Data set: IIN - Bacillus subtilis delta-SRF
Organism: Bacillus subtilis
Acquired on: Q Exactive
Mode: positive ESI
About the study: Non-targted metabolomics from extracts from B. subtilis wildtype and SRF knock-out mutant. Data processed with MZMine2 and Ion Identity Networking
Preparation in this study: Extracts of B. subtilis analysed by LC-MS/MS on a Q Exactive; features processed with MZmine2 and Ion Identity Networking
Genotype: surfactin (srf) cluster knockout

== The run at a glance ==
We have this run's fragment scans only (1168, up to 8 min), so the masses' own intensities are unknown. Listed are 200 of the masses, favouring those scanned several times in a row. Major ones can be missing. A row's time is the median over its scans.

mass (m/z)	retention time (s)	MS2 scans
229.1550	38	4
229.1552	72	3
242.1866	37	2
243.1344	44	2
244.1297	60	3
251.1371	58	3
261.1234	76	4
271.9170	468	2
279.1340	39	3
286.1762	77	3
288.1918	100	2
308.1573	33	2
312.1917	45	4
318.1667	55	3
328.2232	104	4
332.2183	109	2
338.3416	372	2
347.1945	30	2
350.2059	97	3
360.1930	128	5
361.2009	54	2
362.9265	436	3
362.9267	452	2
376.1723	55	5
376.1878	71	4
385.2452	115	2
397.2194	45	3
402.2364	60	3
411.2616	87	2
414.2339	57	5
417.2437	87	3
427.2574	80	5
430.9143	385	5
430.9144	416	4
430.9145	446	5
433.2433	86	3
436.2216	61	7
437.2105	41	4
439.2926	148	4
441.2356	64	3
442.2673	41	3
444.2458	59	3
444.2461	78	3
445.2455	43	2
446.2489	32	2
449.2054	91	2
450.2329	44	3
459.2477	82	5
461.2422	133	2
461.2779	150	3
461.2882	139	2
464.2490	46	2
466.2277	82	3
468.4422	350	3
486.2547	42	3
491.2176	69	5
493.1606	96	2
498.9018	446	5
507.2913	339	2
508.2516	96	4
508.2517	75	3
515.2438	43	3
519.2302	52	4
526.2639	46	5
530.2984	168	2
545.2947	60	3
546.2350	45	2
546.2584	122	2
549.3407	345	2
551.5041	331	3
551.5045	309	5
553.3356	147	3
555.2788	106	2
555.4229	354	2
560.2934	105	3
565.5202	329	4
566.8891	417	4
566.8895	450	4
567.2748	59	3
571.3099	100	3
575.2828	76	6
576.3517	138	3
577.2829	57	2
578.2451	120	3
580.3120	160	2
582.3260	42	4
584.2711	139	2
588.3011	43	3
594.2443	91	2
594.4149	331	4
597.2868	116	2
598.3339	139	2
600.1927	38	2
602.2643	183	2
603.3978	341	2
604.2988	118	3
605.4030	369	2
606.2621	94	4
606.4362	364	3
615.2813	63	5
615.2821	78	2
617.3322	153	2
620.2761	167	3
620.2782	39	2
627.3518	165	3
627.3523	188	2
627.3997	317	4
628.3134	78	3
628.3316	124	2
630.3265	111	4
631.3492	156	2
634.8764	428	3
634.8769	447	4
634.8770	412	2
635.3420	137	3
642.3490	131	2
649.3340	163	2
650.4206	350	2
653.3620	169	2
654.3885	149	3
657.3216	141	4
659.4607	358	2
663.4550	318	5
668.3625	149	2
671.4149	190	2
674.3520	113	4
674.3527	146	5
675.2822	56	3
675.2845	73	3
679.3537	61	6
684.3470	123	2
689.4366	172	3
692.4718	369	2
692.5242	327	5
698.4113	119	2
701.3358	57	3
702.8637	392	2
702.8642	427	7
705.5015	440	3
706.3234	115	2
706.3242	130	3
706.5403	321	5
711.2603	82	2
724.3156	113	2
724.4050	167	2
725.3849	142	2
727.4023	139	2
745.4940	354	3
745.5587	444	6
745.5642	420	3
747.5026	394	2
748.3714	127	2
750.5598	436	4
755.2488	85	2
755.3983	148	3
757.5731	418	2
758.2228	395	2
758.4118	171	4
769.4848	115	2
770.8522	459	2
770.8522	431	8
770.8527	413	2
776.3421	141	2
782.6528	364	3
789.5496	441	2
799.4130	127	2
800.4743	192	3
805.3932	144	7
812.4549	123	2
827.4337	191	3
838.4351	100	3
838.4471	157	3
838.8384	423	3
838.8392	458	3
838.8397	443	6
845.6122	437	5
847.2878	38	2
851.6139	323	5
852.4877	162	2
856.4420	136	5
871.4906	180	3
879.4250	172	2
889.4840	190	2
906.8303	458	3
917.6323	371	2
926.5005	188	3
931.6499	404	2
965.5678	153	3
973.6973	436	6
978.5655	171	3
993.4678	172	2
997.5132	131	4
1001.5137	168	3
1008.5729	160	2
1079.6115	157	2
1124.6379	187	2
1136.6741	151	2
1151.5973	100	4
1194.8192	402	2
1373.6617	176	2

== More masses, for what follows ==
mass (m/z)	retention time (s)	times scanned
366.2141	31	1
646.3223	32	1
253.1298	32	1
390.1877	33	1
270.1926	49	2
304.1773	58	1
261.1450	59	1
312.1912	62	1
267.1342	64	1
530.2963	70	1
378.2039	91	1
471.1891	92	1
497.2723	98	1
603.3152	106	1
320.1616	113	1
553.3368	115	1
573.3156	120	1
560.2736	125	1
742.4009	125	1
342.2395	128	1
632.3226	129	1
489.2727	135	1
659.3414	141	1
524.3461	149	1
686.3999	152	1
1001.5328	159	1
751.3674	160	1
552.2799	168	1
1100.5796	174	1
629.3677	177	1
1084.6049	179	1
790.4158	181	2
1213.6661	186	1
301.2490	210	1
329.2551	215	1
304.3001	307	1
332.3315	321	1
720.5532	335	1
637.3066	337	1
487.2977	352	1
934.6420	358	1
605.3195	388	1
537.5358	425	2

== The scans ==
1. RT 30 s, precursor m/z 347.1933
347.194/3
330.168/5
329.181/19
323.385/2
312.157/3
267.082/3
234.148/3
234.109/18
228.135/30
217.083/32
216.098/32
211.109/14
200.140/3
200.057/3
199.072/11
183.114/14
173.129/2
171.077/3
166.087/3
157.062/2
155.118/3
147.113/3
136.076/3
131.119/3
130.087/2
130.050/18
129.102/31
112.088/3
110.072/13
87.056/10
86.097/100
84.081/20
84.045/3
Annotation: [M+H]+ of C14H26N4O6; a weak lead is Ile-Asn-Thr, CCC(C)C(N)C(=O)NC(CC(N)=O)C(=O)NC(C(=O)O)C(C)O or something close to it. Class: Polypeptides.
Peak formulas, by exact mass: 347.194 C14H27N4O6+ (precursor) | 234.109 C8H16N3O5+ | 228.135 C10H18N3O3+ | 217.083 C8H13N2O5+ | 216.098 C8H14N3O4+ | 211.109 C10H15N2O3+ | 199.072 C8H11N2O4+ | 183.114 C9H15N2O2+ | 130.050 C5H8NO3+ | 129.102 C6H13N2O+ | 110.072 C5H8N3+ | 87.056 C3H7N2O+ | 86.097 C5H12N+ | 84.081 C5H10N+
Possible structures for C14H26N4O6 [M+H]+ (probability): Ile-Asn-Thr, CCC(C)C(N)C(=O)NC(CC(N)=O)C(=O)NC(C(=O)O)C(C)O: 0.42 | Leu-Asn-Thr, CC(C)CC(N)C(=O)NC(CC(N)=O)C(=O)NC(C(=O)O)C(C)O: 0.07 | none of these: 0.51

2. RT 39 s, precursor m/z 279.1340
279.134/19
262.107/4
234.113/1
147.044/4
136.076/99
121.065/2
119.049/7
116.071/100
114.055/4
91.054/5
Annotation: [M+H]+ of tyrosyl-proline (C14H18N2O4); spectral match. NC(Cc1ccc(O)cc1)C(=O)N1CCCC1C(=O)O. Belongs to Organic acids and derivatives / Carboxylic acids and derivatives.
Peak formulas, by exact mass: 279.134 C14H19N2O4+ (precursor) | 262.107 C14H16NO4+ loss of NH3 | 234.113 C13H16NO3+ loss of CH3NO | 147.044 C9H7O2+ | 136.076 C8H10NO+ tyrosine immonium | 121.065 C8H9O+ | 119.049 C8H7O+ | 116.071 C5H10NO2+ | 114.055 C5H8NO2+ | 91.054 C7H7+ benzyl/tropylium

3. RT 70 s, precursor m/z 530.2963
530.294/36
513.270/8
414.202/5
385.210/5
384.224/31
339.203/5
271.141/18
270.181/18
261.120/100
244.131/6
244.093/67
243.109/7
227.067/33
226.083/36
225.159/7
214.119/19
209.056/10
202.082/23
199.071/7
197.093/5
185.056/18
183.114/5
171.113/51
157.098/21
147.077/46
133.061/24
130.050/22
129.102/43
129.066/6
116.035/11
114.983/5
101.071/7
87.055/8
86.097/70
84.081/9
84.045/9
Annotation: [M+H]+ of C22H39N7O8; a weak lead is CCC(C)C(N)C(=O)NCC(=O)NC(C(=O)NC(CC(N)=O)C(=O)NC(CCC(N)=O)C(=O)O)C(C)C or something close to it. Class: Polypeptides.
Peak formulas, by exact mass: 530.294 C22H40N7O8+ (precursor) | 513.270 C22H37N6O8+ loss of NH3 | 384.224 C17H30N5O5+ | 271.141 C11H19N4O4+ | 261.120 C9H17N4O5+ | 244.131 C11H14N7+ | 244.093 C9H14N3O5+ | 226.083 C9H12N3O4+ | 214.119 C9H16N3O3+ | 209.056 C9H9N2O4+ | 202.082 C7H12N3O4+ | 199.071 C8H11N2O4+ | 197.093 C9H13N2O3+ | 185.056 C7H9N2O4+ | 183.114 C9H15N2O2+ | 171.113 C8H15N2O2+ | 157.098 C7H13N2O2+ | 147.077 C5H11N2O3+ | 133.061 C4H9N2O3+ | 130.050 C5H8NO3+ | 129.102 C6H13N2O+ | 129.066 C5H9N2O2+ | 116.035 C4H6NO3+ | 101.071 C4H9N2O+ | 87.055 C3H7N2O+ | 86.097 C5H12N+ | 84.081 C5H10N+ | 84.045 C4H6NO+
Possible structures for C22H39N7O8 [M+H]+ (probability): CCC(C)C(N)C(=O)NCC(=O)NC(C(=O)NC(CC(N)=O)C(=O)NC(CCC(N)=O)C(=O)O)C(C)C: 0.11 | CC(C)CC(N)C(=O)NCC(=O)NC(C(=O)NC(CC(N)=O)C(=O)NC(CCC(N)=O)C(=O)O)C(C)C (in silico): 0.03 | none of these: 0.86

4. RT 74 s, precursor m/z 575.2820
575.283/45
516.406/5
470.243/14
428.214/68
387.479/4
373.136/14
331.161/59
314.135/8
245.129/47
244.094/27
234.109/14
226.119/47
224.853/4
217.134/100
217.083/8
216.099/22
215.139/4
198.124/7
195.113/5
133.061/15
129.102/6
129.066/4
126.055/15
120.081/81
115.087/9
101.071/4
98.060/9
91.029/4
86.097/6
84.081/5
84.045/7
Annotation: [M+H]+ of C27H38N6O8; probably NC(=O)CCC(NC(=O)C1CCCN1C(=O)C1CCCN1C(=O)C(N)Cc1ccccc1)C(=O)NC(CO)C(=O)O or a near isomer. Class: Polypeptides.
Peak formulas, by exact mass: 575.283 C27H39N6O8+ (precursor) | 428.214 C18H30N5O7+ | 373.136 C14H21N4O8+ | 331.161 C13H23N4O6+ | 314.135 C13H20N3O6+ | 245.129 C14H17N2O2+ | 244.094 C9H14N3O5+ | 234.109 C8H16N3O5+ | 226.119 C10H16N3O3+ | 217.134 C13H17N2O+ | 216.099 C8H14N3O4+ | 215.139 C10H19N2O3+ | 198.124 C9H16N3O2+ | 195.113 C10H15N2O2+ | 133.061 C4H9N2O3+ | 129.102 C6H13N2O+ | 129.066 C5H9N2O2+ | 126.055 C6H8NO2+ | 120.081 C8H10N+ | 115.087 C5H11N2O+ | 101.071 C4H9N2O+ | 98.060 C5H8NO+ | 91.029 C5H3N2+ | 86.097 C5H12N+ | 84.081 C5H10N+ | 84.045 C4H6NO+

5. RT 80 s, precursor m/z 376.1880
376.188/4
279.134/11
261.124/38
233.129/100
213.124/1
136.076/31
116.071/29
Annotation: [M+H]+ of C19H25N3O5; probably Pro-Tyr-Pro, O=C(NC(Cc1ccc(O)cc1)C(=O)N1CCCC1C(=O)O)C1CCCN1 or a near isomer.
Peak formulas, by exact mass: 376.188 C19H26N3O5+ (precursor) | 279.134 C14H19N2O4+ loss of C5H7NO | 261.124 C14H17N2O3+ | 233.129 C13H17N2O2+ | 136.076 C8H10NO+ | 116.071 C5H10NO2+

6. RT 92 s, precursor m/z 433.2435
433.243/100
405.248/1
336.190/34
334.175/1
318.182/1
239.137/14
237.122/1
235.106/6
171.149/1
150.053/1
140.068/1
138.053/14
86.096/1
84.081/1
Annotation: [M+Na]+ of C20H34N4O5; a weak lead is CC(C)C(N)C(=O)NC(C(=O)N1CCCC1C(=O)N1CCCC1C(=O)O)C(C)C or something close to it. Class: Polypeptides.
Peak formulas, by exact mass: 433.243 C20H34N4NaO5+ (precursor) | 336.190 C15H27N3NaO4+ loss of C5H7NO | 239.137 C10H20N2NaO3+ | 235.106 C10H16N2NaO3+ | 138.053 C5H9NNaO2+

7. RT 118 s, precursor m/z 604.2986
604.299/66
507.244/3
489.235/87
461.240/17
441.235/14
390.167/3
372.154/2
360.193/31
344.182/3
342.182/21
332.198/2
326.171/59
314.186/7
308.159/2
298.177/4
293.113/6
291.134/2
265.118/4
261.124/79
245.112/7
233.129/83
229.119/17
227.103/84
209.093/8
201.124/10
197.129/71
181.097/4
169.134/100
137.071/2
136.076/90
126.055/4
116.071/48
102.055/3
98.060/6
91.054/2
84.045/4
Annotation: [M+H]+ of C29H41N5O9; probably beta-casochemotide-1, CC(C)C(NC(=O)C1CCCN1C(=O)C(N)Cc1ccc(O)cc1)C(=O)NC(CCC(=O)O)C(=O)N1CCCC1C(=O)O or a near isomer. Class: Polypeptides.
Peak formulas, by exact mass: 604.299 C29H42N5O9+ (precursor) | 489.235 C24H33N4O7+ | 461.240 C23H33N4O6+ | 441.235 C20H33N4O7+ | 360.193 C19H26N3O4+ | 342.182 C19H24N3O3+ | 326.171 C15H24N3O5+ | 314.186 C18H24N3O2+ | 293.113 C14H17N2O5+ | 261.124 C14H17N2O3+ | 233.129 C13H17N2O2+ | 229.119 C10H17N2O4+ | 227.103 C10H15N2O4+ | 209.093 C10H13N2O3+ | 201.124 C9H17N2O3+ | 197.129 C10H17N2O2+ | 181.097 C9H13N2O2+ | 169.134 C9H17N2O+ | 136.076 C8H10NO+ | 116.071 C5H10NO2+ | 98.060 C5H8NO+ | 84.045 C4H6NO+

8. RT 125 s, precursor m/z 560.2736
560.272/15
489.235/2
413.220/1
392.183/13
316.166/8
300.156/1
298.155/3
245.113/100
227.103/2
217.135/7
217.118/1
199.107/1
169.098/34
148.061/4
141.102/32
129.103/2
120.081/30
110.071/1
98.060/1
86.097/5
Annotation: [M+H]+ of C27H37N5O8; probably CC(N)C(=O)N1CCCC1C(=O)NC(Cc1ccccc1)C(=O)N1CCCC1C(=O)NC(CCC(=O)O)C(=O)O or a near isomer. Class: Polypeptides.
Peak formulas, by exact mass: 560.272 C27H38N5O8+ (precursor) | 392.183 C19H26N3O6+ | 316.166 C17H22N3O3+ | 245.113 C10H17N2O5+ | 169.098 C8H13N2O2+ | 141.102 C7H13N2O+ | 120.081 C8H10N+ | 86.097 C5H12N+

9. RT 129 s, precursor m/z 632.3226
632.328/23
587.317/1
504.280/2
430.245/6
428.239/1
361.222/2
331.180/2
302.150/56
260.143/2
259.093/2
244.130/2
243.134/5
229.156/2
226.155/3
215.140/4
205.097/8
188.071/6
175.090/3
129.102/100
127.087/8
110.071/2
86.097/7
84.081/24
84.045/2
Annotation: [M+H]+ of C30H45N7O6S; probably CSCCC(NC(=O)C(C)N)C(=O)NC(CCCCN)C(=O)N1CCCC1C(=O)NC(Cc1c[nH]c2ccccc12)C(=O)O or a near isomer. Class: Polypeptides.
Peak formulas, by exact mass: 632.328 C30H46N7O6S+ (precursor) | 243.134 C11H19N2O4+ | 215.140 C10H19N2O3+ | 205.097 C11H13N2O2+ | 129.102 C6H13N2O+ | 127.087 C6H11N2O+ | 86.097 C5H12N+ | 84.081 C5H10N+

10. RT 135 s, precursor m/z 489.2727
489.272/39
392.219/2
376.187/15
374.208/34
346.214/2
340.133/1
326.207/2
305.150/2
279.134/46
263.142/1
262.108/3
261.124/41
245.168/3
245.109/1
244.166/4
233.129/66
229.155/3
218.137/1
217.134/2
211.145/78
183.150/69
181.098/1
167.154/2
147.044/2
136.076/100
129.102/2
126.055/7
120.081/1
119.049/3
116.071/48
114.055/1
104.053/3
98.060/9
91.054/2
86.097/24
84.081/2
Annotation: [M+H]+ of C25H36N4O6; a weak lead is CC(C)CC(N)C(=O)N1CCCC1C(=O)NC(Cc1ccc(O)cc1)C(=O)N1CCCC1C(=O)O or something close to it. Class: Polypeptides.
Peak formulas, by exact mass: 489.272 C25H37N4O6+ (precursor) | 376.187 C19H26N3O5+ | 374.208 C20H28N3O4+ | 279.134 C14H19N2O4+ | 261.124 C14H17N2O3+ | 233.129 C13H17N2O2+ | 211.145 C11H19N2O2+ | 183.150 C10H19N2O+ | 136.076 C8H10NO+ | 126.055 C6H8NO2+ | 116.071 C5H10NO2+ | 98.060 C5H8NO+ | 86.097 C5H12N+
Possible structures for C25H36N4O6 [M+H]+ (probability): CC(C)CC(N)C(=O)N1CCCC1C(=O)NC(Cc1ccc(O)cc1)C(=O)N1CCCC1C(=O)O: 0.34 | CCC(C)C(N)C(=O)N1CCCC1C(=O)NC(Cc1ccc(O)cc1)C(=O)N1CCCC1C(=O)O (in silico): 0.06 | none of these: 0.60

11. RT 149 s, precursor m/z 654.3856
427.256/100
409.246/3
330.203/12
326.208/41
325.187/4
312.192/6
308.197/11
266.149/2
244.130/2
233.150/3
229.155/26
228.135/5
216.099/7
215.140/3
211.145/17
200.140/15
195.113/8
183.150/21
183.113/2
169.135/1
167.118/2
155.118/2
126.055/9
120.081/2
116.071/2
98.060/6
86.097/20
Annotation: [M+H]+ of C30H51N7O9; a weak lead is CCC(C)C(NC(=O)C(N)CC(N)=O)C(=O)N1CCCC1C(=O)N1CCCC1C(=O)NC(CC(C)C)C(=O)NC(C(=O)O)C(C)O or something close to it. Class: Polypeptides.
Peak formulas, by exact mass: 427.256 C20H35N4O6+ | 330.203 C15H28N3O5+ | 326.208 C16H28N3O4+ | 312.192 C15H26N3O4+ | 308.197 C16H26N3O3+ | 229.155 C11H21N2O3+ | 228.135 C10H18N3O3+ | 211.145 C11H19N2O2+ | 200.140 C9H18N3O2+ | 195.113 C10H15N2O2+ | 183.150 C10H19N2O+ | 126.055 C6H8NO2+ | 98.060 C5H8NO+ | 86.097 C5H12N+
Possible structures for C30H51N7O9 [M+H]+ (probability): CCC(C)C(NC(=O)C(N)CC(N)=O)C(=O)N1CCCC1C(=O)N1CCCC1C(=O)NC(CC(C)C)C(=O)NC(C(=O)O)C(C)O: 0.17 | CC(C)CC(NC(=O)C1CCCN1C(=O)C1CCCN1C(=O)C(CC(C)C)NC(=O)C(N)CC(N)=O)C(=O)NC(C(=O)O)C(C)O: 0.06 | none of these: 0.77

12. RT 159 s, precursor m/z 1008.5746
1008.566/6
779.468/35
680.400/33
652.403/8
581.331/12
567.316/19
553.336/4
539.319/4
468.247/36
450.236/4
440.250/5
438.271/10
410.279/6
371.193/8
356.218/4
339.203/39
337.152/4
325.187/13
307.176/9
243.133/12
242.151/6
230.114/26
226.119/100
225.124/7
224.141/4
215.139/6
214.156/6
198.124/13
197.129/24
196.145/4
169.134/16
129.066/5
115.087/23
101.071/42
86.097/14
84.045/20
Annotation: [M+H]+ of C46H77N11O14; a weak lead is CCC(C)C(NC(=O)C(CCC(=O)O)NC(=O)C(CC(C)C)NC(=O)C(CCC(N)=O)NC(=O)C1CCCN1C(=O)C(N)C(C)C)C(=O)NC(C(=O)N1CCCC1C(=O)NC(CC(N)=O)C(=O)O)C(C)C or something close to it.
Peak formulas, by exact mass: 1008.566 C46H78N11O14+ (precursor) | 410.279 C21H32N9+ | 356.218 C17H30N3O5+ | 243.133 C9H17N5O3+• | 242.151 C11H20N3O3+ | 230.114 C9H16N3O4+ | 226.119 C10H16N3O3+ | 225.124 C11H17N2O3+ | 215.139 C10H19N2O3+ | 214.156 C10H20N3O2+ | 198.124 C9H16N3O2+ | 197.129 C10H17N2O2+ | 169.134 C9H17N2O+ | 129.066 C5H9N2O2+ | 115.087 C5H11N2O+ | 101.071 C4H9N2O+ | 86.097 C5H12N+ | 84.045 C4H6NO+
Possible structures for C46H77N11O14 [M+H]+ (probability): CCC(C)C(NC(=O)C(CCC(=O)O)NC(=O)C(CC(C)C)NC(=O)C(CCC(N)=O)NC(=O)C1CCCN1C(=O)C(N)C(C)C)C(=O)NC(C(=O)N1CCCC1C(=O)NC(CC(N)=O)C(=O)O)C(C)C: 0.24 | none of these: 0.76

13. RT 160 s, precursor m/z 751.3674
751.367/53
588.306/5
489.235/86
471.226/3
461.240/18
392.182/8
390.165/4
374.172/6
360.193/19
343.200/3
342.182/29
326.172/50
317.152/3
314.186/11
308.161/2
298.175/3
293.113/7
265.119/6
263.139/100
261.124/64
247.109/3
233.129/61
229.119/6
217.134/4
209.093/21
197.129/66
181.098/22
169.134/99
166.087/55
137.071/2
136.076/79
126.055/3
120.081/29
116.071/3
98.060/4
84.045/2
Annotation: [M+H]+ of C38H50N6O10; probably CC(C)C(NC(=O)C1CCCN1C(=O)C(N)Cc1ccc(O)cc1)C(=O)NC(CCC(=O)O)C(=O)N1CCCC1C(=O)NC(Cc1ccccc1)C(=O)O or a near isomer. Class: Carboxylic acids and derivatives.
Peak formulas, by exact mass: 751.367 C38H51N6O10+ (precursor) | 489.235 C24H33N4O7+ | 392.182 C19H26N3O6+ | 374.172 C19H24N3O5+ | 360.193 C19H26N3O4+ | 342.182 C19H24N3O3+ | 326.172 C15H24N3O5+ | 314.186 C18H24N3O2+ | 293.113 C14H17N2O5+ | 265.119 C13H17N2O4+ | 263.139 C14H19N2O3+ | 261.124 C14H17N2O3+ | 233.129 C13H17N2O2+ | 229.119 C10H17N2O4+ | 209.093 C10H13N2O3+ | 197.129 C10H17N2O2+ | 181.098 C9H13N2O2+ | 169.134 C9H17N2O+ | 166.087 C9H12NO2+ | 136.076 C8H10NO+ | 120.081 C8H10N+ | 98.060 C5H8NO+

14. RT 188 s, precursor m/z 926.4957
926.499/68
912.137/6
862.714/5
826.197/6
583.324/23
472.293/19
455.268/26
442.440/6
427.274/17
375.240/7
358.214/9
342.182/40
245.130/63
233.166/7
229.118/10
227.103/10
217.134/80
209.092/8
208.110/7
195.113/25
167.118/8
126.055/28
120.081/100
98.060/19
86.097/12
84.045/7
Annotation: [M+H]+ of C45H67N9O12; a weak lead is CCC(C)C(NC(=O)C(Cc1ccccc1)NC(=O)C1CCCN1C(=O)C1CCCN1C(=O)C(N)C(C)C)C(=O)NC(CCC(N)=O)C(=O)N1CCCC1C(=O)NC(CCC(=O)O)C(=O)O or something close to it. Class: Polypeptides.
Peak formulas, by exact mass: 926.499 C45H68N9O12+ (precursor) | 455.268 C26H31N8+ | 442.440 C31H56N+ | 358.214 C20H28N3O3+ | 342.182 C19H24N3O3+ | 245.130 C14H17N2O2+ | 233.166 C14H21N2O+ | 229.118 C10H17N2O4+ | 227.103 C10H15N2O4+ | 217.134 C13H17N2O+ | 209.092 C10H13N2O3+ | 195.113 C10H15N2O2+ | 167.118 C9H15N2O+ | 126.055 C6H8NO2+ | 120.081 C8H10N+ | 98.060 C5H8NO+ | 86.097 C5H12N+ | 84.045 C4H6NO+

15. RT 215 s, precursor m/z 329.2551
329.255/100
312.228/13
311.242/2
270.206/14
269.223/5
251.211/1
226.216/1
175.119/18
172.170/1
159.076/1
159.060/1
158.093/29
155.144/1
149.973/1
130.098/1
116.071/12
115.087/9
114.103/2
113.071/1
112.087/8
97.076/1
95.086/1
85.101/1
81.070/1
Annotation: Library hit: C10:0 N-Acyl Arginine; C16H32N4O3; [M+H]+; CCCCCCCCCC(=O)NC(CCCN=C(N)N)C(=O)O.
Peak formulas, by exact mass: 329.255 C16H33N4O3+ (precursor) | 312.228 C16H30N3O3+ loss of NH3 | 270.206 C15H28NO3+ loss of CH5N3 | 269.223 C15H29N2O2+ loss of CH4N2O | 175.119 C6H15N4O2+ | 172.170 C10H22NO+ | 158.093 C6H12N3O2+ | 155.144 C10H19O+ | 130.098 C5H12N3O+ | 116.071 C5H10NO2+ | 115.087 C5H11N2O+ | 114.103 C5H12N3+ | 113.071 C5H9N2O+ | 112.087 C5H10N3+ | 97.076 C5H9N2+ | 95.086 C7H11+ | 85.101 C6H13+ | 81.070 C6H9+

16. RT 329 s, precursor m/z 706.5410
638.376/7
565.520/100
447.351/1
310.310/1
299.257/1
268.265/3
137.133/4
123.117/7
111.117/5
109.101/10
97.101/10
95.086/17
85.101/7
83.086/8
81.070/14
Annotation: Lipid: PE 33:0 (C38H76NO8P, [M+H]+). Only the total of carbons and double bonds is known.
Peak formulas, by exact mass: 565.520 C36H69O4+ | 137.133 C10H17+ | 123.117 C9H15+ | 111.117 C8H15+ | 109.101 C8H13+ | 97.101 C7H13+ | 95.086 C7H11+ | 85.101 C6H13+ | 83.086 C6H11+ | 81.070 C6H9+

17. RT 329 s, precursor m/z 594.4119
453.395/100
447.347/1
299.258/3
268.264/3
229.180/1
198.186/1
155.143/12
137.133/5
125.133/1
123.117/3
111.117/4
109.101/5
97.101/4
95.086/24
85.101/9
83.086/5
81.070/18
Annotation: Lipid: PE 25:0 (C30H60NO8P, [M+H]+). Sum composition; the individual chains are not resolved.
Peak formulas, by exact mass: 453.395 C28H53O4+ | 155.143 C10H19O+ | 137.133 C10H17+ | 109.101 C8H13+ | 95.086 C7H11+ | 85.101 C6H13+ | 83.086 C6H11+ | 81.070 C6H9+

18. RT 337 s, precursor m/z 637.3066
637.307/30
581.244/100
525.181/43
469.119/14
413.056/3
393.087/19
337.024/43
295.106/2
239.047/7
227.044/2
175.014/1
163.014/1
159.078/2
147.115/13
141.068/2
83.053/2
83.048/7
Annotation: [M+H]+ of C33H50O8P2; best candidate, uncertain: CC(C)(C)c1ccc(OP2(=O)OCC3(CO2)COP(=O)(Oc2ccc(C(C)(C)C)cc2C(C)(C)C)OC3)c(C(C)(C)C)c1. Class: Organic phosphoric acids and derivatives.
Peak formulas, by exact mass: 637.307 C33H51O8P2+ (precursor) | 581.244 C29H43O8P2+ loss of C4H8 | 525.181 C25H35O8P2+ | 469.119 C21H27O8P2+ | 393.087 C15H23O8P2+ | 337.024 C11H15O8P2+ | 239.047 C11H12O4P+
Possible structures for C33H50O8P2 [M+H]+ (probability): CC(C)(C)c1ccc(OP2(=O)OCC3(CO2)COP(=O)(Oc2ccc(C(C)(C)C)cc2C(C)(C)C)OC3)c(C(C)(C)C)c1: 0.65 | none of these: 0.35

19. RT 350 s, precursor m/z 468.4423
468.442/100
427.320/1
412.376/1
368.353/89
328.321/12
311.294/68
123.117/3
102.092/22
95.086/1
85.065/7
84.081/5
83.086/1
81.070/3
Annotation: [M+H]+ of C29H57NO3; probably CCCCCCCCCCCCCCCCCC(=O)OCCN1C(C)(C)CC(O)CC1(C)C or a near isomer. Class: Fatty Acyls.
Peak formulas, by exact mass: 468.442 C29H58NO3+ (precursor) | 368.353 C23H46NO2+ | 328.321 C20H42NO2+ | 311.294 C20H39O2+ | 102.092 C5H12NO+ | 85.065 C5H9O+ | 84.081 C5H10N+

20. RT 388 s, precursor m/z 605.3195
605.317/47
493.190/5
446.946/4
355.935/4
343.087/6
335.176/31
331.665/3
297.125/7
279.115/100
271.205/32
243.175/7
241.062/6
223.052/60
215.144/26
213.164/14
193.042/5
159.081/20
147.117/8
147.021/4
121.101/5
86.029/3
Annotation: C33H50O6P2, seen as [M+H]+. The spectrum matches Bis (2,4-di-tert-butylphenyl) pentaerythritol diphosphite, CC(C)(C)c1ccc(OP2OCC3(CO2)COP(Oc2ccc(C(C)(C)C)cc2C(C)(C)C)OC3)c(C(C)(C)C)c1 (MSI level 2).
Peak formulas, by exact mass: 605.317 C33H51O6P2+ (precursor) | 335.176 C12H33O6P2+ | 279.115 C15H20O3P+ | 271.205 C19H27O+ | 243.175 C17H23O+ | 223.052 C11H12O3P+ | 215.144 C15H19O+ | 213.164 C16H21+ | 159.081 C11H11O+

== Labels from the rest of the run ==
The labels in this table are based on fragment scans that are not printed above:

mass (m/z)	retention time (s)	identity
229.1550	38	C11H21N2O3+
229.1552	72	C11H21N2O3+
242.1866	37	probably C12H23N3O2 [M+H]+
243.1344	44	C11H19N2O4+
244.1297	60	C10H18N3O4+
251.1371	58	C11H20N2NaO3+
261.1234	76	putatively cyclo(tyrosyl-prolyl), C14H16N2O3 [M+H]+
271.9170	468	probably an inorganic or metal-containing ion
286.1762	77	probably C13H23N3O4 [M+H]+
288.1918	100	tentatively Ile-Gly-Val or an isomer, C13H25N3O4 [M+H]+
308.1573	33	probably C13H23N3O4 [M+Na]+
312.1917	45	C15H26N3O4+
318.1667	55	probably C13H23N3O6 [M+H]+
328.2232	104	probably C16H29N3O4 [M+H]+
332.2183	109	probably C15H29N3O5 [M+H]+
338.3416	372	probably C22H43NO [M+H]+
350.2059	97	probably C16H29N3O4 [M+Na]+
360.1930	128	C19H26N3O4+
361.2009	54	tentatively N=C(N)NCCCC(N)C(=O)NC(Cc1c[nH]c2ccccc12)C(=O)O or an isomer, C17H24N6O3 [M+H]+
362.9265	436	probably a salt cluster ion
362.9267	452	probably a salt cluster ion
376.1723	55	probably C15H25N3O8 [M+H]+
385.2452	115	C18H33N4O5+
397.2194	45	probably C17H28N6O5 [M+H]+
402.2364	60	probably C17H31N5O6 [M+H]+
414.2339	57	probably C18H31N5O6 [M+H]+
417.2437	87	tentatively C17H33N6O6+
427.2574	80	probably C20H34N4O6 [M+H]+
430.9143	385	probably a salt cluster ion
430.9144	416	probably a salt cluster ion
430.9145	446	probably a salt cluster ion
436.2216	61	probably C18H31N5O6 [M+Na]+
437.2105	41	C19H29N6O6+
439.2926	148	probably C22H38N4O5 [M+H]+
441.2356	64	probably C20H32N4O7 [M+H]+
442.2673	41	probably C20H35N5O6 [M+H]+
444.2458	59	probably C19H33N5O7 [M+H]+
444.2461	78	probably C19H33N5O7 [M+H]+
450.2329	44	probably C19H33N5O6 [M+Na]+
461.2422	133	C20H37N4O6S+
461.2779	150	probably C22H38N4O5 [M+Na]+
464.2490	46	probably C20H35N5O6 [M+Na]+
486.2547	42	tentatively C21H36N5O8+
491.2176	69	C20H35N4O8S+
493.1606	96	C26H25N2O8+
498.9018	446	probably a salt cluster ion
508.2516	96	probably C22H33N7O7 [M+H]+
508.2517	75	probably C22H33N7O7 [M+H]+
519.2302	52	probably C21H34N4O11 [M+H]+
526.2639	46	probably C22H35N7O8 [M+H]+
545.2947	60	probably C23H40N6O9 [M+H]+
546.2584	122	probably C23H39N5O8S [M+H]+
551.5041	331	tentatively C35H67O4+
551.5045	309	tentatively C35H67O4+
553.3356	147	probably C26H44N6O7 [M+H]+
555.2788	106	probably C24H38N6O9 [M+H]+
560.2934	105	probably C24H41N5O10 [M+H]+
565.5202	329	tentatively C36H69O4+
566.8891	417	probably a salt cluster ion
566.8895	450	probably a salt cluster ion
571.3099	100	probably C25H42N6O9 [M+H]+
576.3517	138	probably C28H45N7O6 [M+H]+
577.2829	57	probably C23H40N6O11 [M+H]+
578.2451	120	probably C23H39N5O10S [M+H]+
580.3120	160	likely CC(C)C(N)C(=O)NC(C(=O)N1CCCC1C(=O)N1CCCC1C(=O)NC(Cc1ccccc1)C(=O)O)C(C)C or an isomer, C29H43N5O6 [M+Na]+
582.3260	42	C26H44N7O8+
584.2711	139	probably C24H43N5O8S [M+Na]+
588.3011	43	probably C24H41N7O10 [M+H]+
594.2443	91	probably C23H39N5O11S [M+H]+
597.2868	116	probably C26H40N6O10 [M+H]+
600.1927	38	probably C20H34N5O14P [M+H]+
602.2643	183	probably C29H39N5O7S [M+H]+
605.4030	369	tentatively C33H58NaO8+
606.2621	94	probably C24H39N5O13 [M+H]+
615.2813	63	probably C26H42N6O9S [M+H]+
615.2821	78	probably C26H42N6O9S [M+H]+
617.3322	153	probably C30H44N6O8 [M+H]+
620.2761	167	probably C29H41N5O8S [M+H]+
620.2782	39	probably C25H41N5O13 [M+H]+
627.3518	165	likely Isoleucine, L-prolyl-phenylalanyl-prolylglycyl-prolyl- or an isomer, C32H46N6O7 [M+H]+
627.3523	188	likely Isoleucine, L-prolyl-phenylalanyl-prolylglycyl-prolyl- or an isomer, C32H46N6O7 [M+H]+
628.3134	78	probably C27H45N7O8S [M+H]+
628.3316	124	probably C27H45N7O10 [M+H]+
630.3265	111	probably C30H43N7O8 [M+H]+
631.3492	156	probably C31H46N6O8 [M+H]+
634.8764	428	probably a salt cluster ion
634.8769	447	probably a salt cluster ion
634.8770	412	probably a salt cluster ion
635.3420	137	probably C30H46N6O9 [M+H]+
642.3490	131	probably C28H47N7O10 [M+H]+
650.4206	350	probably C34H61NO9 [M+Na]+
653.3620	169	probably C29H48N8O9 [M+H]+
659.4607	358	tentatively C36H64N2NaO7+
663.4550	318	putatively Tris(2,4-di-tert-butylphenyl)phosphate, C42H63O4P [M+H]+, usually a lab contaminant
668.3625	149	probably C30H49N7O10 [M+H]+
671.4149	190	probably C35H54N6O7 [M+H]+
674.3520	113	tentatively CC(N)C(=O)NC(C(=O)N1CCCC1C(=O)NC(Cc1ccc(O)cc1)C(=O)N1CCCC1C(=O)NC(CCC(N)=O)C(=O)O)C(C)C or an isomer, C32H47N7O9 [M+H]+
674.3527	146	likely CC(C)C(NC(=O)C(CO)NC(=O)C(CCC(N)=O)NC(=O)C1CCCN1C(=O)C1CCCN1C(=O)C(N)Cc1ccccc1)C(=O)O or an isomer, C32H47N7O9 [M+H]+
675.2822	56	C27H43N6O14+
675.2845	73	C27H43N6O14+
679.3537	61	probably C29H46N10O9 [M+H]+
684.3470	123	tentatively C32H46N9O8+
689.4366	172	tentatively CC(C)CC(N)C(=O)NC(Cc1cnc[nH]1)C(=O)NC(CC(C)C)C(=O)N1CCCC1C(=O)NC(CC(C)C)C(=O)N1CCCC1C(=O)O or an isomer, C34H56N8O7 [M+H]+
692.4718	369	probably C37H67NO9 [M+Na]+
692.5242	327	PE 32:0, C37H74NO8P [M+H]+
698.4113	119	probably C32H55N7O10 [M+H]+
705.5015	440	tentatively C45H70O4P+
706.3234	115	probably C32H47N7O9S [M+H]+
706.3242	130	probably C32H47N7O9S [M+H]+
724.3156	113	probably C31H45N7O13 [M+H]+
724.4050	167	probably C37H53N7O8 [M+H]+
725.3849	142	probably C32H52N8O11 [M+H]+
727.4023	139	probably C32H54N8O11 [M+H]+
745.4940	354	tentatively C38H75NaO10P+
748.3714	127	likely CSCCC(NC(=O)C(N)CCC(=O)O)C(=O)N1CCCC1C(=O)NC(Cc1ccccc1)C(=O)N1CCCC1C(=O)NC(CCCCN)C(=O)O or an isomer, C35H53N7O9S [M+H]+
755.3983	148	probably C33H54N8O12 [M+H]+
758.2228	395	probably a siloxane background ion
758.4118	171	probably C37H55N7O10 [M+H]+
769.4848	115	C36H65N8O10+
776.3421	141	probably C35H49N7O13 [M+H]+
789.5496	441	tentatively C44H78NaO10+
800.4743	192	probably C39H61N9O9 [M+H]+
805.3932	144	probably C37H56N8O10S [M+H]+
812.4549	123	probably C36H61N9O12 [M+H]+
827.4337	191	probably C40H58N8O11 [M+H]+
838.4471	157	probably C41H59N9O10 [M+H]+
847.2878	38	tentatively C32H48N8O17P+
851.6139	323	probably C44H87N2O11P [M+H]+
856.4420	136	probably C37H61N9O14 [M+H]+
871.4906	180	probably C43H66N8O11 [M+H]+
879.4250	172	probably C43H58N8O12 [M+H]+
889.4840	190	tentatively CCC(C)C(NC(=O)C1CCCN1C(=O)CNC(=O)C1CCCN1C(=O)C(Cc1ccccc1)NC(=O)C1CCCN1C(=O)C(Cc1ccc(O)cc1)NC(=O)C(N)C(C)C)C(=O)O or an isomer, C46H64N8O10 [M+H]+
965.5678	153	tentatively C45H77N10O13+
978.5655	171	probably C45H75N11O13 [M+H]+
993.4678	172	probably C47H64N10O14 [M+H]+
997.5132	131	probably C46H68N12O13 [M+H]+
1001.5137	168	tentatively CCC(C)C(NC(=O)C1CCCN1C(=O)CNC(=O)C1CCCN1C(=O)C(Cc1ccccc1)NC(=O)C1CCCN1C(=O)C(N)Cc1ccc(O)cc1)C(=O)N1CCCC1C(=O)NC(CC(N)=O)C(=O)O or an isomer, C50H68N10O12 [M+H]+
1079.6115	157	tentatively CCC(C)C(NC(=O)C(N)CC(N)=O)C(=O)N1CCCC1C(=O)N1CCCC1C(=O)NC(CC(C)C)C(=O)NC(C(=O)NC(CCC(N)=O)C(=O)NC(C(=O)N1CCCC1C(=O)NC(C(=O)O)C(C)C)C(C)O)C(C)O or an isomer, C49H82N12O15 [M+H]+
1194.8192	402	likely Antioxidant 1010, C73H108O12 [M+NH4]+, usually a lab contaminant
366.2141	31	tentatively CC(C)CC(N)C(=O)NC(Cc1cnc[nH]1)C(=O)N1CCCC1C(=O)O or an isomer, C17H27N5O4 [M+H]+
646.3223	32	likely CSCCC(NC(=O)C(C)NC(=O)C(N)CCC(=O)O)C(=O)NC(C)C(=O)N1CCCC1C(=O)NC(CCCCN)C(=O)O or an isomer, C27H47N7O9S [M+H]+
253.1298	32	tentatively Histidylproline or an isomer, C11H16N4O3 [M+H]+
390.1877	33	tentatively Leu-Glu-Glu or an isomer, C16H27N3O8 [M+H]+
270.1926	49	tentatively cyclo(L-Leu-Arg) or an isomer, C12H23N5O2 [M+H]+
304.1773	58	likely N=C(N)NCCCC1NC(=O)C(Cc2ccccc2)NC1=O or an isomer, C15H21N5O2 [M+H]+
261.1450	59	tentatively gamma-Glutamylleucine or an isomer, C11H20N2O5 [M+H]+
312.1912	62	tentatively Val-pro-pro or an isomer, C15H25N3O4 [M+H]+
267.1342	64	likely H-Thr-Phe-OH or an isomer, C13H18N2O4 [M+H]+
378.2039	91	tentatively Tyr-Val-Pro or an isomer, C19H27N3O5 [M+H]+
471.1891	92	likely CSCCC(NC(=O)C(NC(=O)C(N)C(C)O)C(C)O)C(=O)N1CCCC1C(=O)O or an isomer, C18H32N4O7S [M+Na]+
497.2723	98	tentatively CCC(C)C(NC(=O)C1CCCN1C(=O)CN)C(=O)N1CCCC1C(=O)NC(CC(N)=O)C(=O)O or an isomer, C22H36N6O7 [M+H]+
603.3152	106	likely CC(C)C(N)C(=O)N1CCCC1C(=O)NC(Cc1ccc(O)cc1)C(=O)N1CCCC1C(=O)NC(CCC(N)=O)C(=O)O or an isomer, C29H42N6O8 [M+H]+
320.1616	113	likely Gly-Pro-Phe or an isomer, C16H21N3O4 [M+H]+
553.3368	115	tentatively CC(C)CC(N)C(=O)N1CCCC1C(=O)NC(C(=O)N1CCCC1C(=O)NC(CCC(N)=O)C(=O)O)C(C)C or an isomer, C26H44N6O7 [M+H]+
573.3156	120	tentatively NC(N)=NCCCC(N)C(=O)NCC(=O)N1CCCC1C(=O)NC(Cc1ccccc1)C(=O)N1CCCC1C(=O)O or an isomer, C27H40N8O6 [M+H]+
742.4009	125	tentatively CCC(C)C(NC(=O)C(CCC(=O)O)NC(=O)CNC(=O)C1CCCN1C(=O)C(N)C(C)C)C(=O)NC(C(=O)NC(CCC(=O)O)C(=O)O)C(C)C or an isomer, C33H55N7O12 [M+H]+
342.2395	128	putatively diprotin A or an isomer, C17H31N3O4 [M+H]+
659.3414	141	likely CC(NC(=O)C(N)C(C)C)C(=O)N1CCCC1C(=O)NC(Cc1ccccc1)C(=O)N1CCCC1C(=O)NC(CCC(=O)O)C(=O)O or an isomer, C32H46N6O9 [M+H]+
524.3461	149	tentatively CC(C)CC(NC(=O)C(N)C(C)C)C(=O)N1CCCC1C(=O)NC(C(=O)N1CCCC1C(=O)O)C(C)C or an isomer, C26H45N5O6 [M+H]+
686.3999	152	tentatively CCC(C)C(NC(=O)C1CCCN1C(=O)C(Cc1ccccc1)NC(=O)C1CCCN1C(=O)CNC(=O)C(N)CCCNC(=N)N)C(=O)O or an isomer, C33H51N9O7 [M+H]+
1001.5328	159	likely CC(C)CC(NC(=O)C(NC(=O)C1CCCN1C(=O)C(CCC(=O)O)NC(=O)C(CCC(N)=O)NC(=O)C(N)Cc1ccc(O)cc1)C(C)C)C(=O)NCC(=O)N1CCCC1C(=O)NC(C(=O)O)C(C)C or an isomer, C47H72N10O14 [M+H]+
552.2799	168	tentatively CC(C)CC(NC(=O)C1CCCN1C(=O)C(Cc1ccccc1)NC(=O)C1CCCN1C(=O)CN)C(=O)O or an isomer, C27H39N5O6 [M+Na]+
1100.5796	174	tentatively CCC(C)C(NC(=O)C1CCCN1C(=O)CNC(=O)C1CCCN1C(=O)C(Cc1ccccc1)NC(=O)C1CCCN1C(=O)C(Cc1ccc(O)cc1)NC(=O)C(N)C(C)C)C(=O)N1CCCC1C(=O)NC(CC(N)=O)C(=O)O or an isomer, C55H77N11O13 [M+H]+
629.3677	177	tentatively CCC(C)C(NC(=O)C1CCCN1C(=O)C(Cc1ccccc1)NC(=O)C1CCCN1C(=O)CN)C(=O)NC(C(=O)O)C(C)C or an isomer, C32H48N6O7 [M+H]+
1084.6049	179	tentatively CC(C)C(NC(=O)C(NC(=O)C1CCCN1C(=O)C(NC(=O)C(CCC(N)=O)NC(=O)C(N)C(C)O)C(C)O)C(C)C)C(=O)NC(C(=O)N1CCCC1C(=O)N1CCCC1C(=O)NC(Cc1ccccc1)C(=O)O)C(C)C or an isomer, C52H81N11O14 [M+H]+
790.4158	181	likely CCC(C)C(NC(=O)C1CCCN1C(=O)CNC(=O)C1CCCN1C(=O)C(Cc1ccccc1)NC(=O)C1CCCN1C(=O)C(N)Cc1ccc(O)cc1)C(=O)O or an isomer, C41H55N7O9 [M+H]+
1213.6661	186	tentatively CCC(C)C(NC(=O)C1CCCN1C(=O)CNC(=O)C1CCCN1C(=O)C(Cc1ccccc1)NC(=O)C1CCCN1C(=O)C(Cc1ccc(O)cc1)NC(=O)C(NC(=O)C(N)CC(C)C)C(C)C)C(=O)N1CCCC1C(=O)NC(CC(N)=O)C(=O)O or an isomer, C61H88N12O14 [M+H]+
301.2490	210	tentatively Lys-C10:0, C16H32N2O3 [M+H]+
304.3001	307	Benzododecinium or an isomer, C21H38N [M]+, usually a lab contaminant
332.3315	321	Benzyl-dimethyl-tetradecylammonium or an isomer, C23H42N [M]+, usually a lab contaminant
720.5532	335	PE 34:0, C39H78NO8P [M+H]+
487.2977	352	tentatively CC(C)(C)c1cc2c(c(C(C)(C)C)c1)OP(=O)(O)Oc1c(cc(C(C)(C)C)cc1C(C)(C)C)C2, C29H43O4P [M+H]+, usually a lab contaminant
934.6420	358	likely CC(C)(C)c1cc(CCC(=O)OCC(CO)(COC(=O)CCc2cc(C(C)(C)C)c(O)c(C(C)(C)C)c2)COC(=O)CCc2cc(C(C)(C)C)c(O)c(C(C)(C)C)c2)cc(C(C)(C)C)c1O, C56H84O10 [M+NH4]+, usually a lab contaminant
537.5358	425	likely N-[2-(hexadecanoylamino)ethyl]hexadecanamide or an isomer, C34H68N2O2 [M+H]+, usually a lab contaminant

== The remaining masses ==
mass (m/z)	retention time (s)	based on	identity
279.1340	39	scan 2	putatively tyrosyl-proline, C14H18N2O4 [M+H]+
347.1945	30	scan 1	tentatively Ile-Asn-Thr or an isomer, C14H26N4O6 [M+H]+
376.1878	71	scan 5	likely Pro-Tyr-Pro or an isomer, C19H25N3O5 [M+H]+
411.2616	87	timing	probably [M+H]+ of the molecule that gives 433.2433 (C20H34N4O5)
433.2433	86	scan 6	tentatively CC(C)C(N)C(=O)NC(C(=O)N1CCCC1C(=O)N1CCCC1C(=O)O)C(C)C or an isomer, C20H34N4O5 [M+Na]+
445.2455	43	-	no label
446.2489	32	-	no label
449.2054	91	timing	probably [M+H]+ of the molecule that gives 471.1891 (C18H32N4O7S)
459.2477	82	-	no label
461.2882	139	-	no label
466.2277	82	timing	probably [M+Na]+ of the molecule that gives 444.2461 (C19H33N5O7)
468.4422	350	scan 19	likely CCCCCCCCCCCCCCCCCC(=O)OCCN1C(C)(C)CC(O)CC1(C)C or an isomer, C29H57NO3 [M+H]+, usually a lab contaminant
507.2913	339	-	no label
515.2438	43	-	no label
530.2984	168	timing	probably [M+H]+ of the molecule that gives 552.2799 (C27H39N5O6)
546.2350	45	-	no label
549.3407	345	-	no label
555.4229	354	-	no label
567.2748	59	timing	probably [M+Na]+ of the molecule that gives 545.2947 (C23H40N6O9)
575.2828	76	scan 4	likely NC(=O)CCC(NC(=O)C1CCCN1C(=O)C1CCCN1C(=O)C(N)Cc1ccccc1)C(=O)NC(CO)C(=O)O or an isomer, C27H38N6O8 [M+H]+
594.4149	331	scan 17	PE 25:0, C30H60NO8P [M+H]+
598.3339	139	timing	probably [M+Na]+ of the molecule that gives 576.3517 (C28H45N7O6)
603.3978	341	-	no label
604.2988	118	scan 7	likely beta-casochemotide-1 or an isomer, C29H41N5O9 [M+H]+
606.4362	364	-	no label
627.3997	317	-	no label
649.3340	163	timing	probably [M+Na]+ of the molecule that gives 627.3518 (C32H46N6O7)
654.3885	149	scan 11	tentatively CCC(C)C(NC(=O)C(N)CC(N)=O)C(=O)N1CCCC1C(=O)N1CCCC1C(=O)NC(CC(C)C)C(=O)NC(C(=O)O)C(C)O or an isomer, C30H51N7O9 [M+H]+
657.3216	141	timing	probably [M+Na]+ of the molecule that gives 635.3420 (C30H46N6O9)
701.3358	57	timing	probably [M+Na]+ of the molecule that gives 679.3537 (C29H46N10O9)
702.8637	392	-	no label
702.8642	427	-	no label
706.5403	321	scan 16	PE 33:0, C38H76NO8P [M+H]+
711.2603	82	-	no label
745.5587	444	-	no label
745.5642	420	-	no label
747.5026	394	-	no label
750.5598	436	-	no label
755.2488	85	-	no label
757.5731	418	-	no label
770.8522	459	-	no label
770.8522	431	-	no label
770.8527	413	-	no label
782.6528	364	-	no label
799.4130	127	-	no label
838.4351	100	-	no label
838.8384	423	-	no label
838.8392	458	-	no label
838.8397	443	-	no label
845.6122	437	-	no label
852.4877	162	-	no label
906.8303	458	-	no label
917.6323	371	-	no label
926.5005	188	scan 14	tentatively CCC(C)C(NC(=O)C(Cc1ccccc1)NC(=O)C1CCCN1C(=O)C1CCCN1C(=O)C(N)C(C)C)C(=O)NC(CCC(N)=O)C(=O)N1CCCC1C(=O)NC(CCC(=O)O)C(=O)O or an isomer, C45H67N9O12 [M+H]+
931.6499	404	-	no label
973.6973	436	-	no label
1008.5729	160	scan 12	tentatively CCC(C)C(NC(=O)C(CCC(=O)O)NC(=O)C(CC(C)C)NC(=O)C(CCC(N)=O)NC(=O)C1CCCN1C(=O)C(N)C(C)C)C(=O)NC(C(=O)N1CCCC1C(=O)NC(CC(N)=O)C(=O)O)C(C)C or an isomer, C46H77N11O14 [M+H]+
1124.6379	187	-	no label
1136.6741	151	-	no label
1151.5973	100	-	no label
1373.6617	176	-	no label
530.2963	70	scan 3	tentatively CCC(C)C(N)C(=O)NCC(=O)NC(C(=O)NC(CC(N)=O)C(=O)NC(CCC(N)=O)C(=O)O)C(C)C or an isomer, C22H39N7O8 [M+H]+
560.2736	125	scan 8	likely CC(N)C(=O)N1CCCC1C(=O)NC(Cc1ccccc1)C(=O)N1CCCC1C(=O)NC(CCC(=O)O)C(=O)O or an isomer, C27H37N5O8 [M+H]+
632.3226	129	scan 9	likely CSCCC(NC(=O)C(C)N)C(=O)NC(CCCCN)C(=O)N1CCCC1C(=O)NC(Cc1c[nH]c2ccccc12)C(=O)O or an isomer, C30H45N7O6S [M+H]+
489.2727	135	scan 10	tentatively CC(C)CC(N)C(=O)N1CCCC1C(=O)NC(Cc1ccc(O)cc1)C(=O)N1CCCC1C(=O)O or an isomer, C25H36N4O6 [M+H]+
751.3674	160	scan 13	likely CC(C)C(NC(=O)C1CCCN1C(=O)C(N)Cc1ccc(O)cc1)C(=O)NC(CCC(=O)O)C(=O)N1CCCC1C(=O)NC(Cc1ccccc1)C(=O)O or an isomer, C38H50N6O10 [M+H]+
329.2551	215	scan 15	putatively C10:0 N-Acyl Arginine, C16H32N4O3 [M+H]+
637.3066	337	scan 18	tentatively CC(C)(C)c1ccc(OP2(=O)OCC3(CO2)COP(=O)(Oc2ccc(C(C)(C)C)cc2C(C)(C)C)OC3)c(C(C)(C)C)c1, C33H50O8P2 [M+H]+, usually a lab contaminant
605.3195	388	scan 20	putatively Bis (2,4-di-tert-butylphenyl) pentaerythritol diphosphite, C33H50O6P2 [M+H]+, usually a lab contaminant

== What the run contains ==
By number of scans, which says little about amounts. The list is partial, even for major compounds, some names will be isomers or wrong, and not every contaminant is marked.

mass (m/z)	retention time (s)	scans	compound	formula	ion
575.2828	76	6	likely NC(=O)CCC(NC(=O)C1CCCN1C(=O)C1CCCN1C(=O)C(N)Cc1ccccc1)C(=O)NC(CO)C(=O)O or an isomer	C27H38N6O8	[M+H]+
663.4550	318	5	putatively Tris(2,4-di-tert-butylphenyl)phosphate, usually a lab contaminant	C42H63O4P	[M+H]+
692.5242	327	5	PE 32:0	C37H74NO8P	[M+H]+
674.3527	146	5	likely CC(C)C(NC(=O)C(CO)NC(=O)C(CCC(N)=O)NC(=O)C1CCCN1C(=O)C1CCCN1C(=O)C(N)Cc1ccccc1)C(=O)O or an isomer	C32H47N7O9	[M+H]+
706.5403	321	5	PE 33:0	C38H76NO8P	[M+H]+
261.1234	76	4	putatively cyclo(tyrosyl-prolyl)	C14H16N2O3	[M+H]+
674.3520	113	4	tentatively CC(N)C(=O)NC(C(=O)N1CCCC1C(=O)NC(Cc1ccc(O)cc1)C(=O)N1CCCC1C(=O)NC(CCC(N)=O)C(=O)O)C(C)C or an isomer	C32H47N7O9	[M+H]+
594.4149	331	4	PE 25:0	C30H60NO8P	[M+H]+
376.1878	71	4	likely Pro-Tyr-Pro or an isomer	C19H25N3O5	[M+H]+
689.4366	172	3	tentatively CC(C)CC(N)C(=O)NC(Cc1cnc[nH]1)C(=O)NC(CC(C)C)C(=O)N1CCCC1C(=O)NC(CC(C)C)C(=O)N1CCCC1C(=O)O or an isomer	C34H56N8O7	[M+H]+
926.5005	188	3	tentatively CCC(C)C(NC(=O)C(Cc1ccccc1)NC(=O)C1CCCN1C(=O)C1CCCN1C(=O)C(N)C(C)C)C(=O)NC(CCC(N)=O)C(=O)N1CCCC1C(=O)NC(CCC(=O)O)C(=O)O or an isomer	C45H67N9O12	[M+H]+
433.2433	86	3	tentatively CC(C)C(N)C(=O)NC(C(=O)N1CCCC1C(=O)N1CCCC1C(=O)O)C(C)C or an isomer	C20H34N4O5	[M+Na]+
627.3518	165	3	likely Isoleucine, L-prolyl-phenylalanyl-prolylglycyl-prolyl- or an isomer	C32H46N6O7	[M+H]+
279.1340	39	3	putatively tyrosyl-proline	C14H18N2O4	[M+H]+
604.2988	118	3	likely beta-casochemotide-1 or an isomer	C29H41N5O9	[M+H]+
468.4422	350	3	likely CCCCCCCCCCCCCCCCCC(=O)OCCN1C(C)(C)CC(O)CC1(C)C or an isomer, usually a lab contaminant	C29H57NO3	[M+H]+
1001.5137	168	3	tentatively CCC(C)C(NC(=O)C1CCCN1C(=O)CNC(=O)C1CCCN1C(=O)C(Cc1ccccc1)NC(=O)C1CCCN1C(=O)C(N)Cc1ccc(O)cc1)C(=O)N1CCCC1C(=O)NC(CC(N)=O)C(=O)O or an isomer	C50H68N10O12	[M+H]+
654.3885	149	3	tentatively CCC(C)C(NC(=O)C(N)CC(N)=O)C(=O)N1CCCC1C(=O)N1CCCC1C(=O)NC(CC(C)C)C(=O)NC(C(=O)O)C(C)O or an isomer	C30H51N7O9	[M+H]+
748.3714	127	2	likely CSCCC(NC(=O)C(N)CCC(=O)O)C(=O)N1CCCC1C(=O)NC(Cc1ccccc1)C(=O)N1CCCC1C(=O)NC(CCCCN)C(=O)O or an isomer	C35H53N7O9S	[M+H]+
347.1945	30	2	tentatively Ile-Asn-Thr or an isomer	C14H26N4O6	[M+H]+
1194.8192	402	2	likely Antioxidant 1010, usually a lab contaminant	C73H108O12	[M+NH4]+
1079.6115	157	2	tentatively CCC(C)C(NC(=O)C(N)CC(N)=O)C(=O)N1CCCC1C(=O)N1CCCC1C(=O)NC(CC(C)C)C(=O)NC(C(=O)NC(CCC(N)=O)C(=O)NC(C(=O)N1CCCC1C(=O)NC(C(=O)O)C(C)C)C(C)O)C(C)O or an isomer	C49H82N12O15	[M+H]+
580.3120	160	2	likely CC(C)C(N)C(=O)NC(C(=O)N1CCCC1C(=O)N1CCCC1C(=O)NC(Cc1ccccc1)C(=O)O)C(C)C or an isomer	C29H43N5O6	[M+Na]+
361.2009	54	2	tentatively N=C(N)NCCCC(N)C(=O)NC(Cc1c[nH]c2ccccc12)C(=O)O or an isomer	C17H24N6O3	[M+H]+
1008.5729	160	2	tentatively CCC(C)C(NC(=O)C(CCC(=O)O)NC(=O)C(CC(C)C)NC(=O)C(CCC(N)=O)NC(=O)C1CCCN1C(=O)C(N)C(C)C)C(=O)NC(C(=O)N1CCCC1C(=O)NC(CC(N)=O)C(=O)O)C(C)C or an isomer	C46H77N11O14	[M+H]+
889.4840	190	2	tentatively CCC(C)C(NC(=O)C1CCCN1C(=O)CNC(=O)C1CCCN1C(=O)C(Cc1ccccc1)NC(=O)C1CCCN1C(=O)C(Cc1ccc(O)cc1)NC(=O)C(N)C(C)C)C(=O)O or an isomer	C46H64N8O10	[M+H]+
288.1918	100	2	tentatively Ile-Gly-Val or an isomer	C13H25N3O4	[M+H]+
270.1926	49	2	tentatively cyclo(L-Leu-Arg) or an isomer	C12H23N5O2	[M+H]+
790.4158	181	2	likely CCC(C)C(NC(=O)C1CCCN1C(=O)CNC(=O)C1CCCN1C(=O)C(Cc1ccccc1)NC(=O)C1CCCN1C(=O)C(N)Cc1ccc(O)cc1)C(=O)O or an isomer	C41H55N7O9	[M+H]+
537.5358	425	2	likely N-[2-(hexadecanoylamino)ethyl]hexadecanamide or an isomer, usually a lab contaminant	C34H68N2O2	[M+H]+
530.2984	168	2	tentatively CC(C)CC(NC(=O)C1CCCN1C(=O)C(Cc1ccccc1)NC(=O)C1CCCN1C(=O)CN)C(=O)O or an isomer	C27H39N5O6	probably [M+H]+
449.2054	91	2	likely CSCCC(NC(=O)C(NC(=O)C(N)C(C)O)C(C)O)C(=O)N1CCCC1C(=O)O or an isomer	C18H32N4O7S	probably [M+H]+
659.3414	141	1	likely CC(NC(=O)C(N)C(C)C)C(=O)N1CCCC1C(=O)NC(Cc1ccccc1)C(=O)N1CCCC1C(=O)NC(CCC(=O)O)C(=O)O or an isomer	C32H46N6O9	[M+H]+
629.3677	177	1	tentatively CCC(C)C(NC(=O)C1CCCN1C(=O)C(Cc1ccccc1)NC(=O)C1CCCN1C(=O)CN)C(=O)NC(C(=O)O)C(C)C or an isomer	C32H48N6O7	[M+H]+
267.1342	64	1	likely H-Thr-Phe-OH or an isomer	C13H18N2O4	[M+H]+
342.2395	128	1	putatively diprotin A or an isomer	C17H31N3O4	[M+H]+
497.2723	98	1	tentatively CCC(C)C(NC(=O)C1CCCN1C(=O)CN)C(=O)N1CCCC1C(=O)NC(CC(N)=O)C(=O)O or an isomer	C22H36N6O7	[M+H]+
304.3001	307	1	Benzododecinium or an isomer, usually a lab contaminant	C21H38N	[M]+
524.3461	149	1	tentatively CC(C)CC(NC(=O)C(N)C(C)C)C(=O)N1CCCC1C(=O)NC(C(=O)N1CCCC1C(=O)O)C(C)C or an isomer	C26H45N5O6	[M+H]+
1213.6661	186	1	tentatively CCC(C)C(NC(=O)C1CCCN1C(=O)CNC(=O)C1CCCN1C(=O)C(Cc1ccccc1)NC(=O)C1CCCN1C(=O)C(Cc1ccc(O)cc1)NC(=O)C(NC(=O)C(N)CC(C)C)C(C)C)C(=O)N1CCCC1C(=O)NC(CC(N)=O)C(=O)O or an isomer	C61H88N12O14	[M+H]+
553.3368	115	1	tentatively CC(C)CC(N)C(=O)N1CCCC1C(=O)NC(C(=O)N1CCCC1C(=O)NC(CCC(N)=O)C(=O)O)C(C)C or an isomer	C26H44N6O7	[M+H]+
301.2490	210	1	tentatively Lys-C10:0	C16H32N2O3	[M+H]+
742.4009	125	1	tentatively CCC(C)C(NC(=O)C(CCC(=O)O)NC(=O)CNC(=O)C1CCCN1C(=O)C(N)C(C)C)C(=O)NC(C(=O)NC(CCC(=O)O)C(=O)O)C(C)C or an isomer	C33H55N7O12	[M+H]+
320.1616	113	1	likely Gly-Pro-Phe or an isomer	C16H21N3O4	[M+H]+
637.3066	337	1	tentatively CC(C)(C)c1ccc(OP2(=O)OCC3(CO2)COP(=O)(Oc2ccc(C(C)(C)C)cc2C(C)(C)C)OC3)c(C(C)(C)C)c1, usually a lab contaminant	C33H50O8P2	[M+H]+
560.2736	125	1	likely CC(N)C(=O)N1CCCC1C(=O)NC(Cc1ccccc1)C(=O)N1CCCC1C(=O)NC(CCC(=O)O)C(=O)O or an isomer	C27H37N5O8	[M+H]+
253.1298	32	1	tentatively Histidylproline or an isomer	C11H16N4O3	[M+H]+
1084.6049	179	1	tentatively CC(C)C(NC(=O)C(NC(=O)C1CCCN1C(=O)C(NC(=O)C(CCC(N)=O)NC(=O)C(N)C(C)O)C(C)O)C(C)C)C(=O)NC(C(=O)N1CCCC1C(=O)N1CCCC1C(=O)NC(Cc1ccccc1)C(=O)O)C(C)C or an isomer	C52H81N11O14	[M+H]+
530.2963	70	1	tentatively CCC(C)C(N)C(=O)NCC(=O)NC(C(=O)NC(CC(N)=O)C(=O)NC(CCC(N)=O)C(=O)O)C(C)C or an isomer	C22H39N7O8	[M+H]+
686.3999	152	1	tentatively CCC(C)C(NC(=O)C1CCCN1C(=O)C(Cc1ccccc1)NC(=O)C1CCCN1C(=O)CNC(=O)C(N)CCCNC(=N)N)C(=O)O or an isomer	C33H51N9O7	[M+H]+
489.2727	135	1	tentatively CC(C)CC(N)C(=O)N1CCCC1C(=O)NC(Cc1ccc(O)cc1)C(=O)N1CCCC1C(=O)O or an isomer	C25H36N4O6	[M+H]+
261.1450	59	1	tentatively gamma-Glutamylleucine or an isomer	C11H20N2O5	[M+H]+
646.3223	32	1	likely CSCCC(NC(=O)C(C)NC(=O)C(N)CCC(=O)O)C(=O)NC(C)C(=O)N1CCCC1C(=O)NC(CCCCN)C(=O)O or an isomer	C27H47N7O9S	[M+H]+
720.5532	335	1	PE 34:0	C39H78NO8P	[M+H]+
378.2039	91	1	tentatively Tyr-Val-Pro or an isomer	C19H27N3O5	[M+H]+
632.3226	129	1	likely CSCCC(NC(=O)C(C)N)C(=O)NC(CCCCN)C(=O)N1CCCC1C(=O)NC(Cc1c[nH]c2ccccc12)C(=O)O or an isomer	C30H45N7O6S	[M+H]+
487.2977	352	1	tentatively CC(C)(C)c1cc2c(c(C(C)(C)C)c1)OP(=O)(O)Oc1c(cc(C(C)(C)C)cc1C(C)(C)C)C2, usually a lab contaminant	C29H43O4P	[M+H]+
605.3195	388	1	putatively Bis (2,4-di-tert-butylphenyl) pentaerythritol diphosphite, usually a lab contaminant	C33H50O6P2	[M+H]+
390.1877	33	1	tentatively Leu-Glu-Glu or an isomer	C16H27N3O8	[M+H]+
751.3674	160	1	likely CC(C)C(NC(=O)C1CCCN1C(=O)C(N)Cc1ccc(O)cc1)C(=O)NC(CCC(=O)O)C(=O)N1CCCC1C(=O)NC(Cc1ccccc1)C(=O)O or an isomer	C38H50N6O10	[M+H]+
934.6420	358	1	likely CC(C)(C)c1cc(CCC(=O)OCC(CO)(COC(=O)CCc2cc(C(C)(C)C)c(O)c(C(C)(C)C)c2)COC(=O)CCc2cc(C(C)(C)C)c(O)c(C(C)(C)C)c2)cc(C(C)(C)C)c1O, usually a lab contaminant	C56H84O10	[M+NH4]+
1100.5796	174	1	tentatively CCC(C)C(NC(=O)C1CCCN1C(=O)CNC(=O)C1CCCN1C(=O)C(Cc1ccccc1)NC(=O)C1CCCN1C(=O)C(Cc1ccc(O)cc1)NC(=O)C(N)C(C)C)C(=O)N1CCCC1C(=O)NC(CC(N)=O)C(=O)O or an isomer	C55H77N11O13	[M+H]+
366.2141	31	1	tentatively CC(C)CC(N)C(=O)NC(Cc1cnc[nH]1)C(=O)N1CCCC1C(=O)O or an isomer	C17H27N5O4	[M+H]+
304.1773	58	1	likely N=C(N)NCCCC1NC(=O)C(Cc2ccccc2)NC1=O or an isomer	C15H21N5O2	[M+H]+
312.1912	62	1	tentatively Val-pro-pro or an isomer	C15H25N3O4	[M+H]+
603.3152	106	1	likely CC(C)C(N)C(=O)N1CCCC1C(=O)NC(Cc1ccc(O)cc1)C(=O)N1CCCC1C(=O)NC(CCC(N)=O)C(=O)O or an isomer	C29H42N6O8	[M+H]+
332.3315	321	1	Benzyl-dimethyl-tetradecylammonium or an isomer, usually a lab contaminant	C23H42N	[M]+
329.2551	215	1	putatively C10:0 N-Acyl Arginine	C16H32N4O3	[M+H]+
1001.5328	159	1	likely CC(C)CC(NC(=O)C(NC(=O)C1CCCN1C(=O)C(CCC(=O)O)NC(=O)C(CCC(N)=O)NC(=O)C(N)Cc1ccc(O)cc1)C(C)C)C(=O)NCC(=O)N1CCCC1C(=O)NC(C(=O)O)C(C)C or an isomer	C47H72N10O14	[M+H]+
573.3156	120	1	tentatively NC(N)=NCCCC(N)C(=O)NCC(=O)N1CCCC1C(=O)NC(Cc1ccccc1)C(=O)N1CCCC1C(=O)O or an isomer	C27H40N8O6	[M+H]+